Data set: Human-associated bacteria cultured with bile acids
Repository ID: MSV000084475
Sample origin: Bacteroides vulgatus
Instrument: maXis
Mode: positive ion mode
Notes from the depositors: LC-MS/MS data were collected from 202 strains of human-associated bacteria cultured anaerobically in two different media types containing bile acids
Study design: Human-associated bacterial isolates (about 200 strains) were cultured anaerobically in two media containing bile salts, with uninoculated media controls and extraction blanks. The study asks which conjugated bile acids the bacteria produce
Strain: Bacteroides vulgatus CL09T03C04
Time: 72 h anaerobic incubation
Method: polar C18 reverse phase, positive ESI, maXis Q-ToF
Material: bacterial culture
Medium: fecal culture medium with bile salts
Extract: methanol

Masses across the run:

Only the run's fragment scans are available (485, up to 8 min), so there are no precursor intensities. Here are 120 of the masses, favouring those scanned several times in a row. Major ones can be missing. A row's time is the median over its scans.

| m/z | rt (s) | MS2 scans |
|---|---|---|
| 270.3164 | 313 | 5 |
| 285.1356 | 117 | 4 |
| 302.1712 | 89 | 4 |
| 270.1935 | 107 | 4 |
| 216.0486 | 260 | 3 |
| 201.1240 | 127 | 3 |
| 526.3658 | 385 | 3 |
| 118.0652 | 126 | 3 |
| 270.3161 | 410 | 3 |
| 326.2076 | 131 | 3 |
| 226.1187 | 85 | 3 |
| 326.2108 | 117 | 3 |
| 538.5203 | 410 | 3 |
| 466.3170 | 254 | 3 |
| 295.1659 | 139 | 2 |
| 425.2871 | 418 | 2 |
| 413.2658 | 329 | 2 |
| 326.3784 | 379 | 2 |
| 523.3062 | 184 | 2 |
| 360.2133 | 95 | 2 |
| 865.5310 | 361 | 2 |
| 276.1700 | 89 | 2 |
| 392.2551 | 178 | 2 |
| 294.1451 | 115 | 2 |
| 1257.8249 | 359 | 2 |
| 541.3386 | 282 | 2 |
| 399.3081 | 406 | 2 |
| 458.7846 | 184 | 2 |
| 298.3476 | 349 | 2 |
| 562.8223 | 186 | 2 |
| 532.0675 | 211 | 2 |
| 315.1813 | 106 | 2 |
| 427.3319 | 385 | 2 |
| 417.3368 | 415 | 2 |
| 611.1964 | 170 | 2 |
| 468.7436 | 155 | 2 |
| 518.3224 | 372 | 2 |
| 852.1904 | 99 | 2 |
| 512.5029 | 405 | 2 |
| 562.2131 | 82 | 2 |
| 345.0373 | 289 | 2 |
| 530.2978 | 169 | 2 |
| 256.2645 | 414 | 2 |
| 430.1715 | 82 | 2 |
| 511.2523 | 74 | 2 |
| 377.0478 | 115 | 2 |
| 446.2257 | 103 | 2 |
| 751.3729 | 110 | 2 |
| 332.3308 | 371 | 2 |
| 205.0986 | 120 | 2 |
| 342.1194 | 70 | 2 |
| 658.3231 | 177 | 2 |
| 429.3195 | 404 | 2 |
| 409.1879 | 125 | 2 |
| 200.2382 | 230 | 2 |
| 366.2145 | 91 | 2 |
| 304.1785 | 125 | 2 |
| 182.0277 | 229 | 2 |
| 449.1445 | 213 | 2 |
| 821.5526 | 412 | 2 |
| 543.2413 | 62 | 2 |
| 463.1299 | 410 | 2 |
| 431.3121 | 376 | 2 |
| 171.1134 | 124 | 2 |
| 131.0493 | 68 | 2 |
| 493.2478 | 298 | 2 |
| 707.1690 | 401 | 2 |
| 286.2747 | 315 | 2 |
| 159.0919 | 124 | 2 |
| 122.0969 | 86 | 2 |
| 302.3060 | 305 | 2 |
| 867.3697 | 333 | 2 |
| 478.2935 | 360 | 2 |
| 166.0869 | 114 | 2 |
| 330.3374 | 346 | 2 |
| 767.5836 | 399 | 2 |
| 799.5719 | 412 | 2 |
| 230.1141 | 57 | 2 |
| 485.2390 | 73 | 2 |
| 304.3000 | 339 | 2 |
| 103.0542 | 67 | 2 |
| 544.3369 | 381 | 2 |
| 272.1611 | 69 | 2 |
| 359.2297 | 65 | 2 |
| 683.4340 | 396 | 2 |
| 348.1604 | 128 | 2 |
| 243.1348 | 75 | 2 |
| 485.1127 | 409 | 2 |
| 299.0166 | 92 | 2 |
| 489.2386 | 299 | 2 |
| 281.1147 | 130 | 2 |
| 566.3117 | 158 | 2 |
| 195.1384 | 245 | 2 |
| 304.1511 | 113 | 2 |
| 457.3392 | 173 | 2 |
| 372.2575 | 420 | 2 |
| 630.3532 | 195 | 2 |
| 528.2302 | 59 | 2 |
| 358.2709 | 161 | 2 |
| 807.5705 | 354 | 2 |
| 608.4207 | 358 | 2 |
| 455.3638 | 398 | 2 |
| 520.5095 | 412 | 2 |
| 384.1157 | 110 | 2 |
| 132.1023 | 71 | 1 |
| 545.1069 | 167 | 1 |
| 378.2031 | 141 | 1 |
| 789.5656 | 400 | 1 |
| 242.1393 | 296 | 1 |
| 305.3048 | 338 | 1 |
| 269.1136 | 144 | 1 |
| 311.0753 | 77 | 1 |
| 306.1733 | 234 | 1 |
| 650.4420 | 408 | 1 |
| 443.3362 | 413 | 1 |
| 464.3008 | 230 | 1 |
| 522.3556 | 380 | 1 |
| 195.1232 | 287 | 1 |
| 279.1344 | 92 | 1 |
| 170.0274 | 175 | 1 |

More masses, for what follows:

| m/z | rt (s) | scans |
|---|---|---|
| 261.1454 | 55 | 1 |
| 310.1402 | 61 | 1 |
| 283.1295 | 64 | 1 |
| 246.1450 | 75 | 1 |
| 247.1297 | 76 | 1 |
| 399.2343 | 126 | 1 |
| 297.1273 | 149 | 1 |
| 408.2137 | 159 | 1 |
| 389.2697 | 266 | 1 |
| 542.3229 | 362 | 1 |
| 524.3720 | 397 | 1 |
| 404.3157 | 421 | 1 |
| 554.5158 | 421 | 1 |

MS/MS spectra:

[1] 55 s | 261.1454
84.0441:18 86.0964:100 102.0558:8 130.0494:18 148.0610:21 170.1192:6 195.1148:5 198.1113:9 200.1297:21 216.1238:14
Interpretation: Likely Leu-Glu, CC(C)CC(N)C(=O)NC(CCC(=O)O)C(=O)O or a close isomer (C11H20N2O5, [M+H]+). Estimated probability 0.82. Class: Carboxylic acids and derivatives.
Assigned peaks: 216.1238 C10H18NO4+; 148.0610 C5H10NO4+; 130.0494 C5H8NO3+; 102.0558 C4H8NO2+; 86.0964 C5H12N+; 84.0441 C4H6NO+

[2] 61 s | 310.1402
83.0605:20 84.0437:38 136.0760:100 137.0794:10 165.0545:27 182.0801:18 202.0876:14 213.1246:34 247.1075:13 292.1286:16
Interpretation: Tentatively Gln-Tyr, NC(=O)CCC(N)C(=O)NC(Cc1ccc(O)cc1)C(=O)O or a related isomer (C14H19N3O5, [M+H]+). Estimated probability 0.61. Class: Carboxylic acids and derivatives.
Assigned peaks: 292.1286 C14H18N3O4+; 247.1075 C13H15N2O3+; 213.1246 C10H17N2O3+; 202.0876 C12H12NO2+; 165.0545 C9H9O3+; 136.0760 C8H10NO+; 84.0437 C4H6NO+; 83.0605 C4H7N2+

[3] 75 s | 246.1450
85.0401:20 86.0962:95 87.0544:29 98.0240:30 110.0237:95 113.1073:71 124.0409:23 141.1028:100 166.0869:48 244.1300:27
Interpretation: Tentatively Asn-Leu, CC(C)CC(NC(=O)C(N)CC(N)=O)C(=O)O or a related isomer (C10H19N3O4, [M+H]+). Estimated probability 0.61. Class: Carboxylic acids and derivatives.
Assigned peaks: 166.0869 C9H12NO2+; 141.1028 C7H13N2O+; 113.1073 C6H13N2+; 110.0237 C5H4NO2+; 98.0240 C4H4NO2+; 86.0962 C5H12N+; 85.0401 C3H5N2O+

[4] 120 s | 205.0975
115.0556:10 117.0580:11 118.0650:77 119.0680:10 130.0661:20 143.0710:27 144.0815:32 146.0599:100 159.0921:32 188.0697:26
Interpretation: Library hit: Tryptophan; C11H12N2O2; [M+H]+; NC(Cc1c[nH]c2ccccc12)C(=O)O. Belongs to Indoles and derivatives.
Assigned peaks: 188.0697 C11H10NO2+; 159.0921 C10H11N2+ tryptophan immonium; 146.0599 C9H8NO+; 144.0815 C10H10N+; 130.0661 C9H8N+ indolylmethyl (quinolinium); 118.0650 C8H8N+; 117.0580 C8H7N+•

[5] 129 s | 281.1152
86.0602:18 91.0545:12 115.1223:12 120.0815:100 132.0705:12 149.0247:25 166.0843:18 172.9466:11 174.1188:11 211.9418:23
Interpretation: Tentatively Asp-Phe, NC(CC(=O)O)C(=O)NC(Cc1ccccc1)C(=O)O or a related isomer (C13H16N2O5, [M+H]+). A better scan would help confirm this. Estimated probability 0.53.
Assigned peaks: 120.0815 C8H10N+; 91.0545 C7H7+; 86.0602 C4H8NO+

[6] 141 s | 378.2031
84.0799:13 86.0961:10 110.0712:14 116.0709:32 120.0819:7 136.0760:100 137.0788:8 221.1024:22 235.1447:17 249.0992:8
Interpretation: Tentatively Tyr-Val-Pro, CC(C)C(NC(=O)C(N)Cc1ccc(O)cc1)C(=O)N1CCCC1C(=O)O or a related isomer (C19H27N3O5, [M+H]+). Estimated probability 0.51. Class: Carboxylic acids and derivatives.
Assigned peaks: 235.1447 C13H19N2O2+; 136.0760 C8H10NO+; 120.0819 C8H10N+; 116.0709 C5H10NO2+; 110.0712 C5H8N3+; 86.0961 C5H12N+; 84.0799 C5H10N+

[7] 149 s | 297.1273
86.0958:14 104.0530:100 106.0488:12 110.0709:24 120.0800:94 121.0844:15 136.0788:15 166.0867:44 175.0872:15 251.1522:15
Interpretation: Likely H-Met-Phe-OH, CSCCC(N)C(=O)NC(Cc1ccccc1)C(=O)O or a close isomer (C14H20N2O3S, [M+H]+). Estimated probability 0.79. Class: Carboxylic acids and derivatives.
Assigned peaks: 251.1522 C14H21NO3+•; 175.0872 C10H11N2O+; 166.0867 C9H12NO2+; 136.0788 C5H14NOS+; 120.0800 C8H10N+; 104.0530 C4H10NS+; 86.0958 C5H12N+
Ranked candidates for C14H20N2O3S [M+H]+: 0.46 H-Met-Phe-OH, CSCCC(N)C(=O)NC(Cc1ccccc1)C(=O)O; 0.54 none of these

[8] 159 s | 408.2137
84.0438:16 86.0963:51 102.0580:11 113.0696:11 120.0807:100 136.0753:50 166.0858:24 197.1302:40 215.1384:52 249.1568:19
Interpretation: Tentatively Glu-Ile-Phe, CCC(C)C(NC(=O)C(N)CCC(=O)O)C(=O)NC(Cc1ccccc1)C(=O)O or a related isomer (C20H29N3O6, [M+H]+). Estimated probability 0.52. Class: Polypeptides.
Assigned peaks: 215.1384 C10H19N2O3+; 166.0858 C9H12NO2+; 136.0753 C8H10NO+; 120.0807 C8H10N+; 86.0963 C5H12N+; 84.0438 C4H6NO+
Ranked candidates for C20H29N3O6 [M+H]+: 0.13 Glu-Ile-Phe, CCC(C)C(NC(=O)C(N)CCC(=O)O)C(=O)NC(Cc1ccccc1)C(=O)O; 0.03 Glu-Leu-Phe, CC(C)CC(NC(=O)C(N)CCC(=O)O)C(=O)NC(Cc1ccccc1)C(=O)O; 0.84 none of these

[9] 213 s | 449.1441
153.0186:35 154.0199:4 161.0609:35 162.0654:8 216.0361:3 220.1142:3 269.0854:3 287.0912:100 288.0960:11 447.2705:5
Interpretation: Likely Isosakuranin, COc1ccc(C2CC(=O)c3c(O)cc(OC4OC(CO)C(O)C(O)C4O)cc3O2)cc1 or a close isomer (C22H24O10, [M+H]+). Estimated probability 0.85. Class: Flavonoids.
Assigned peaks: 287.0912 C16H15O5+; 161.0609 C10H9O2+; 153.0186 C7H5O4+
Ranked candidates for C22H24O10 [M+H]+: 0.10 Isosakuranin, COc1ccc(C2CC(=O)c3c(O)cc(OC4OC(CO)C(O)C(O)C4O)cc3O2)cc1; 0.90 none of these

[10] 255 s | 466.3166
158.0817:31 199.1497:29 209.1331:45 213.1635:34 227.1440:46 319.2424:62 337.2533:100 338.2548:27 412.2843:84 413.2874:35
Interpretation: Putatively glycocholic acid (C26H43NO6, [M+H]+): CC(CCC(O)=NCC(=O)O)C1CCC2C3C(O)CC4CC(O)CCC4(C)C3CC(O)C12C. Class: Steroids and steroid derivatives.
Assigned peaks: 412.2843 C26H38NO3+; 337.2533 C24H33O+; 319.2424 C24H31+; 227.1440 C16H19O+; 213.1635 C16H21+; 209.1331 C16H17+; 158.0817 C7H12NO3+

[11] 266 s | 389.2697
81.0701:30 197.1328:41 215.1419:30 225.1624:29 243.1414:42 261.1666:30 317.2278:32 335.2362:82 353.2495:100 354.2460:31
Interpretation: Likely 7-Ketodeoxycholic acid, CC(CCC(=O)O)C1CCC2C3C(=O)CC4CC(O)CCC4(C)C3CC(O)C12C (C24H38O5, [M+H-H2O]+). Estimated probability 0.72. Class: Steroids and steroid derivatives.
Assigned peaks: 353.2495 C24H33O2+; 335.2362 C24H31O+; 317.2278 C24H29+; 197.1328 C15H17+; 81.0701 C6H9+
Ranked candidates: 0.72 7-Ketodeoxycholic acid, CC(CCC(=O)O)C1CCC2C3C(=O)CC4CC(O)CCC4(C)C3CC(O)C12C as [M+H-H2O]+; 0.04 9(11),(5beta)-Cholenic acid-3alpha-ol-12-one, CC(CCC(=O)O)C1CCC2C3CCC4CC(O)CCC4(C)C3=CC(=O)C12C as [M+H]+; 0.24 none of these

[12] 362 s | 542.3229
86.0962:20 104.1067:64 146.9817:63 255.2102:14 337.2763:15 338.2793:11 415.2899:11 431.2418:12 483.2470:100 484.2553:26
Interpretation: A weak lead: LPC 18:2, C26H50NO7P, [M+Na]+. A better scan would help confirm this. Estimated probability 0.54.
Assigned peaks: 483.2470 C23H41NaO7P+; 146.9817 C2H5NaO4P+; 104.1067 C5H14NO+; 86.0962 C5H12N+

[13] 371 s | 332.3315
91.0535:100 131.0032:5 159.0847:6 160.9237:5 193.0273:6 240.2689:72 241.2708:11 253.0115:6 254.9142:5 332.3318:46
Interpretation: [M]+ of C23H42N: Benzyl-dimethyl-tetradecylammonium, CCCCCCCCCCCCCC[N+](C)(C)Cc1ccccc1, or an isomer much like it. Estimated probability 0.90. Class: Benzene and substituted derivatives. A better scan would help confirm this.
Assigned peaks: 332.3318 C23H42N+ (precursor); 240.2689 C16H34N+; 91.0535 C7H7+
Ranked candidates: 0.30 Benzyl-dimethyl-tetradecylammonium, CCCCCCCCCCCCCC[N+](C)(C)Cc1ccccc1 as [M]+; 0.04 Piptamine(antibiotic), CCCCCCCCCCCCCCCN(C)Cc1ccccc1 as [M+H]+; 0.03 N-benzylhexadecan-1-amine, CCCCCCCCCCCCCCCCNCc1ccccc1 as [M+H]+; 0.63 none of these

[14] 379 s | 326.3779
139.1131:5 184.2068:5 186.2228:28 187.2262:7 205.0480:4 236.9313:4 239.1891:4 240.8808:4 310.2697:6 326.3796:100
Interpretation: Tentatively Didecyl-dimethylammonium, CCCCCCCCCC[N+](C)(C)CCCCCCCCCC or a related isomer (C22H48N, [M]+).

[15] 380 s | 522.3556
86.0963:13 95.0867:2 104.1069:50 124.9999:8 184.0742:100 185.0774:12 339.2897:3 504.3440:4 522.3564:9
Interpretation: Level 3: LPC 18:1 | C26H52NO7P | [M+H]+.
Assigned peaks: 522.3564 C26H53NO7P+ (precursor); 184.0742 C5H15NO4P+; 124.9999 C2H6O4P+; 104.1069 C5H14NO+; 86.0963 C5H12N+

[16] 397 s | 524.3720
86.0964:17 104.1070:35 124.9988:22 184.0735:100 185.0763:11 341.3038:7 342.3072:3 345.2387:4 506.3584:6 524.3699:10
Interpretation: lysophosphatidylcholine; LPC 18:0; C26H54NO7P; [M+H]+.
Assigned peaks: 524.3699 C26H55NO7P+ (precursor); 506.3584 C26H53NO6P+; 341.3038 C21H41O3+; 184.0735 C5H15NO4P+; 104.1070 C5H14NO+; 86.0964 C5H12N+

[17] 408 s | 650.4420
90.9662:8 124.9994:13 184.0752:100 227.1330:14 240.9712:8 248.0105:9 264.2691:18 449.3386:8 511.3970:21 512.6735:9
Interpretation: A weak lead: PC 25:1;O, C33H64NO9P, [M+H]+. Estimated probability 0.58.
Assigned peaks: 511.3970 C30H55O6+; 449.3386 C24H50O5P+; 264.2691 C18H34N+; 184.0752 C12H10NO+; 124.9994 C2H6O4P+

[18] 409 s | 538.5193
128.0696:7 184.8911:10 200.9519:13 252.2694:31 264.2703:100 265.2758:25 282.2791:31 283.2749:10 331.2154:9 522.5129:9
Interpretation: ceramide; Cer 18:1;O2/16:0; C34H67NO3; [M+H]+.
Assigned peaks: 282.2791 C18H36NO+; 264.2703 C18H34N+; 252.2694 C17H34N+

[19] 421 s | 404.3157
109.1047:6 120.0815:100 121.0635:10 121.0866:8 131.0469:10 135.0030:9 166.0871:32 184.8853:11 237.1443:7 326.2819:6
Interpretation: Tentatively Phe-C16:0, CCCCCCCCCCCCCCCC(=O)NC(Cc1ccccc1)C(=O)O or a related isomer (C25H41NO3, [M+H]+). Estimated probability 0.58. Class: Carboxylic acids and derivatives.
Assigned peaks: 166.0871 C9H12NO2+; 120.0815 C8H10N+
Ranked candidates for C25H41NO3 [M+H]+: 0.45 Phe-C16:0, CCCCCCCCCCCCCCCC(=O)NC(Cc1ccccc1)C(=O)O; 0.12 PABA-C18:0, CCCCCCCCCCCCCCCCCC(=O)Nc1ccc(C(=O)O)cc1; 0.43 none of these

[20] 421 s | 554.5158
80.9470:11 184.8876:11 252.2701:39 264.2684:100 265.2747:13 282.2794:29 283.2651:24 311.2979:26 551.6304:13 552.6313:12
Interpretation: Likely the lipid Cer 34:1;O3 (C34H67NO4, [M+H]+). Estimated probability 0.74.
Assigned peaks: 283.2651 C18H35O2+; 282.2794 C18H36NO+; 264.2684 C18H34N+; 252.2701 C17H34N+

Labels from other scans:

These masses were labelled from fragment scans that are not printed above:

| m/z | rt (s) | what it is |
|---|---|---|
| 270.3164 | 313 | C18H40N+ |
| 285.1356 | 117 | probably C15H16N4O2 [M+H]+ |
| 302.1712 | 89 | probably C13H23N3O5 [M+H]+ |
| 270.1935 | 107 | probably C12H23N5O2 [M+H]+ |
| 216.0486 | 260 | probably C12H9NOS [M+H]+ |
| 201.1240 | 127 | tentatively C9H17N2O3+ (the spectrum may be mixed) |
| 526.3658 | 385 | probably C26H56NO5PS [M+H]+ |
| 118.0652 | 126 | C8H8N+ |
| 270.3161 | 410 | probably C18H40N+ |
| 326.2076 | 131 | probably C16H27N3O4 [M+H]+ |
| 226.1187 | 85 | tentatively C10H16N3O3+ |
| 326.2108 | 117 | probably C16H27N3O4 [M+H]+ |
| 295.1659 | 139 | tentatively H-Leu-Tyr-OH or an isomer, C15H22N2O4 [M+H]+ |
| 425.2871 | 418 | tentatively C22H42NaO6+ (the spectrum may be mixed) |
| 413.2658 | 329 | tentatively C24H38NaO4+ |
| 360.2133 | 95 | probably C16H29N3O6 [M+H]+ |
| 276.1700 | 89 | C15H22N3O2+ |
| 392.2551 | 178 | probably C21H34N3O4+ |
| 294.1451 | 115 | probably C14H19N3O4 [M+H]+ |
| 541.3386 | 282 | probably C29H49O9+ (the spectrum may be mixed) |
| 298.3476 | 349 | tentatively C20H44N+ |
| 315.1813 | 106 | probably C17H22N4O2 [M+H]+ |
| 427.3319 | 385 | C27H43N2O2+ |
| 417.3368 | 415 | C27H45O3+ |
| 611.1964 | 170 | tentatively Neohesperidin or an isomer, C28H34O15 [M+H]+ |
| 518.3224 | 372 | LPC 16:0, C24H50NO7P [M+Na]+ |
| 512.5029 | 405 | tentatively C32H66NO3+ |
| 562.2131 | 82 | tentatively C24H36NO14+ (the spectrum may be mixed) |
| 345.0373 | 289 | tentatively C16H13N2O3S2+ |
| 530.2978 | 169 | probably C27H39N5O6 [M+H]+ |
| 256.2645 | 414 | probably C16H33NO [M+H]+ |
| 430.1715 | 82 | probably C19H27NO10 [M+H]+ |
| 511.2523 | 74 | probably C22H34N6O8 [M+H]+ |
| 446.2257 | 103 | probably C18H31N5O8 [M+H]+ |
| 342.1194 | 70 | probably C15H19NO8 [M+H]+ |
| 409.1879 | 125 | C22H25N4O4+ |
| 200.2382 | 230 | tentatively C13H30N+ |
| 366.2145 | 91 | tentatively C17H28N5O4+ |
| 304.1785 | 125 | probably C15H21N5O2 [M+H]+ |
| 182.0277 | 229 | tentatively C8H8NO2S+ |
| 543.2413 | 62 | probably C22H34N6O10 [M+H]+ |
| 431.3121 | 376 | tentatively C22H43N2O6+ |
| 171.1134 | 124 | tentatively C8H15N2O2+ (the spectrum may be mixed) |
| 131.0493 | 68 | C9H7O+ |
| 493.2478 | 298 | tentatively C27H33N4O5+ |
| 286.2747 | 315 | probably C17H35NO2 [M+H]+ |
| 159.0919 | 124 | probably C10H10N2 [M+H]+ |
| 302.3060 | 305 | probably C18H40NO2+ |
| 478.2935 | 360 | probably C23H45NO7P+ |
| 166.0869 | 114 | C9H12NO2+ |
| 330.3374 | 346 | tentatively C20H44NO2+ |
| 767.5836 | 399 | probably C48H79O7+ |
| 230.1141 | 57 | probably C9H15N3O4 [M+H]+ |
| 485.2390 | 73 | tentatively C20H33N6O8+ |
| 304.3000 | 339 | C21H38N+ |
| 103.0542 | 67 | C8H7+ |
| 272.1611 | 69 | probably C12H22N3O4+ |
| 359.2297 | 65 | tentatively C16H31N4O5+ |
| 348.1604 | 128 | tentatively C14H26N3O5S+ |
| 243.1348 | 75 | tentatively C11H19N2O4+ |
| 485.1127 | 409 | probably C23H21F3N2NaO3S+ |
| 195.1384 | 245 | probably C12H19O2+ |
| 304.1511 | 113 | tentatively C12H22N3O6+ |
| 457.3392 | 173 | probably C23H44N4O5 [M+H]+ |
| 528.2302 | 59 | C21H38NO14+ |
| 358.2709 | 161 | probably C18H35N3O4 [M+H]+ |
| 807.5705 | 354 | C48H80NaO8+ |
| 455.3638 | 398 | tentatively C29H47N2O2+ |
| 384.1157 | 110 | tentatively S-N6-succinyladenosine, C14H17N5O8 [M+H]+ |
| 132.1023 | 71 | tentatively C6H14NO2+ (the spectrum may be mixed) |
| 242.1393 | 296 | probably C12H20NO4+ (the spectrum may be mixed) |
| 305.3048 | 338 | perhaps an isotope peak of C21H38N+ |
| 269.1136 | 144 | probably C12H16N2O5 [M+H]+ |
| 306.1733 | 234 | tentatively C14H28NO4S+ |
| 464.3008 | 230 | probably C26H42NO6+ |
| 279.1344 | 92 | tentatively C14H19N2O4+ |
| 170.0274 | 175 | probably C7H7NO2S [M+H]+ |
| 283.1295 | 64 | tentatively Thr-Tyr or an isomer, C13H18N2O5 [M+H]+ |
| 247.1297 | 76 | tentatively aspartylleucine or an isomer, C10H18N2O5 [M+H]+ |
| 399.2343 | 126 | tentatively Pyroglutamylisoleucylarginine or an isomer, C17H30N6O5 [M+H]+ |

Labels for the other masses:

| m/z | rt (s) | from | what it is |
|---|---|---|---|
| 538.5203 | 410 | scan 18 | Cer 18:1;O2/16:0, C34H67NO3 [M+H]+ |
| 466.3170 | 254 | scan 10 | putatively glycocholic acid, C26H43NO6 [M+H]+ |
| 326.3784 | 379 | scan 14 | tentatively Didecyl-dimethylammonium or an isomer, C22H48N [M]+, usually a lab contaminant |
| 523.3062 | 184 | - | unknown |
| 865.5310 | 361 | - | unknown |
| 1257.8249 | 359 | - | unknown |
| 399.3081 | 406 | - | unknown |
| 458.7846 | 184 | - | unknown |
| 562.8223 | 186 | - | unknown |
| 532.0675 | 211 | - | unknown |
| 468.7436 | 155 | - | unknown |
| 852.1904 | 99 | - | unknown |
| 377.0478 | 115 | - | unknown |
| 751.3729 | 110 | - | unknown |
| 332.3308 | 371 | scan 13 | likely Benzyl-dimethyl-tetradecylammonium or an isomer, C23H42N [M]+, usually a lab contaminant |
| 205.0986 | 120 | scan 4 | putatively Tryptophan, C11H12N2O2 [M+H]+ |
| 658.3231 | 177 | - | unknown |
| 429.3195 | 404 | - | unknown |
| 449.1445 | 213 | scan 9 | likely Isosakuranin or an isomer, C22H24O10 [M+H]+ |
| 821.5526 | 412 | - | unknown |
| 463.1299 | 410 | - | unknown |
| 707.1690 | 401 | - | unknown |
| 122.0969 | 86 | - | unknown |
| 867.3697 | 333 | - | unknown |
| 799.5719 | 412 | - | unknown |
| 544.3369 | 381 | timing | probably [M+Na]+ of the molecule that gives 522.3556 (LPC 18:1) |
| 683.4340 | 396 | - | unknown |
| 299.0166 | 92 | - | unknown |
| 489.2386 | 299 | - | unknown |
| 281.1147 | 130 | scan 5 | tentatively Asp-Phe or an isomer, C13H16N2O5 [M+H]+ |
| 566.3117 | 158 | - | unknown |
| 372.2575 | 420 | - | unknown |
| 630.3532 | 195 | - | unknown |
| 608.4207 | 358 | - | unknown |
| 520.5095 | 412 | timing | probably [M+H-H2O]+ of the molecule that gives 538.5203 (Cer 18:1;O2/16:0) |
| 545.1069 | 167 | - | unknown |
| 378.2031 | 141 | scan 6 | tentatively Tyr-Val-Pro or an isomer, C19H27N3O5 [M+H]+ |
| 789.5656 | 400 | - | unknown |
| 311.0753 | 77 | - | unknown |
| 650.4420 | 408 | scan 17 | tentatively PC 25:1;O, C33H64NO9P [M+H]+ |
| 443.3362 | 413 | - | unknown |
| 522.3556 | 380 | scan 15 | LPC 18:1, C26H52NO7P [M+H]+ |
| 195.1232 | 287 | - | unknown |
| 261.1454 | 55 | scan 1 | likely Leu-Glu or an isomer, C11H20N2O5 [M+H]+ |
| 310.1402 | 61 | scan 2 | tentatively Gln-Tyr or an isomer, C14H19N3O5 [M+H]+ |
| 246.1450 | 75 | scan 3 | tentatively Asn-Leu or an isomer, C10H19N3O4 [M+H]+ |
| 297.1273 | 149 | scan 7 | likely H-Met-Phe-OH or an isomer, C14H20N2O3S [M+H]+ |
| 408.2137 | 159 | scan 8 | tentatively Glu-Ile-Phe or an isomer, C20H29N3O6 [M+H]+ |
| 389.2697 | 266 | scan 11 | likely 7-Ketodeoxycholic acid, C24H38O5 [M+H-H2O]+ |
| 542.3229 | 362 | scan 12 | tentatively LPC 18:2, C26H50NO7P [M+Na]+ |
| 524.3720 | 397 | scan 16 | LPC 18:0, C26H54NO7P [M+H]+ |
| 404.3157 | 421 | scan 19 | tentatively Phe-C16:0 or an isomer, C25H41NO3 [M+H]+ |
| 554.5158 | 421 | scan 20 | likely Cer 34:1;O3, C34H67NO4 [M+H]+ |

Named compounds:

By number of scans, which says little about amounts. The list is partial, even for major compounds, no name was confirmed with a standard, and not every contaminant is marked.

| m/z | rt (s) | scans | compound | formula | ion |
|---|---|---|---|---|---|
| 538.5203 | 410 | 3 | Cer 18:1;O2/16:0 | C34H67NO3 | [M+H]+ |
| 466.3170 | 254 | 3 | putatively glycocholic acid | C26H43NO6 | [M+H]+ |
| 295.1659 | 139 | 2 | tentatively H-Leu-Tyr-OH or an isomer | C15H22N2O4 | [M+H]+ |
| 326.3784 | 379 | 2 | tentatively Didecyl-dimethylammonium or an isomer, usually a lab contaminant | C22H48N | [M]+ |
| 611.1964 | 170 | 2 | tentatively Neohesperidin or an isomer | C28H34O15 | [M+H]+ |
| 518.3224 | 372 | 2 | LPC 16:0 | C24H50NO7P | [M+Na]+ |
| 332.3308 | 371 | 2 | likely Benzyl-dimethyl-tetradecylammonium or an isomer, usually a lab contaminant | C23H42N | [M]+ |
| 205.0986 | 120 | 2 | putatively Tryptophan | C11H12N2O2 | [M+H]+ |
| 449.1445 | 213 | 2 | likely Isosakuranin or an isomer | C22H24O10 | [M+H]+ |
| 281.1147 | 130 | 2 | tentatively Asp-Phe or an isomer | C13H16N2O5 | [M+H]+ |
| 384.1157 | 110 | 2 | tentatively S-N6-succinyladenosine | C14H17N5O8 | [M+H]+ |
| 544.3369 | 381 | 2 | LPC 18:1 | C26H52NO7P | probably [M+Na]+ |
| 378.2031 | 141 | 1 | tentatively Tyr-Val-Pro or an isomer | C19H27N3O5 | [M+H]+ |
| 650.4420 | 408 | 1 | tentatively PC 25:1;O | C33H64NO9P | [M+H]+ |
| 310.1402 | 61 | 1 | tentatively Gln-Tyr or an isomer | C14H19N3O5 | [M+H]+ |
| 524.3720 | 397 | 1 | LPC 18:0 | C26H54NO7P | [M+H]+ |
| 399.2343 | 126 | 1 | tentatively Pyroglutamylisoleucylarginine or an isomer | C17H30N6O5 | [M+H]+ |
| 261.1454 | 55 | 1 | likely Leu-Glu or an isomer | C11H20N2O5 | [M+H]+ |
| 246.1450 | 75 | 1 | tentatively Asn-Leu or an isomer | C10H19N3O4 | [M+H]+ |
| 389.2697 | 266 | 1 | likely 7-Ketodeoxycholic acid | C24H38O5 | [M+H-H2O]+ |
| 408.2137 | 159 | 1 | tentatively Glu-Ile-Phe or an isomer | C20H29N3O6 | [M+H]+ |
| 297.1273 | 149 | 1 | likely H-Met-Phe-OH or an isomer | C14H20N2O3S | [M+H]+ |
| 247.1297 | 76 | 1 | tentatively aspartylleucine or an isomer | C10H18N2O5 | [M+H]+ |
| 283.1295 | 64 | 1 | tentatively Thr-Tyr or an isomer | C13H18N2O5 | [M+H]+ |
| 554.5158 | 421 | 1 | likely Cer 34:1;O3 | C34H67NO4 | [M+H]+ |
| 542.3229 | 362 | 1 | tentatively LPC 18:2 | C26H50NO7P | [M+Na]+ |
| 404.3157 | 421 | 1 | tentatively Phe-C16:0 or an isomer | C25H41NO3 | [M+H]+ |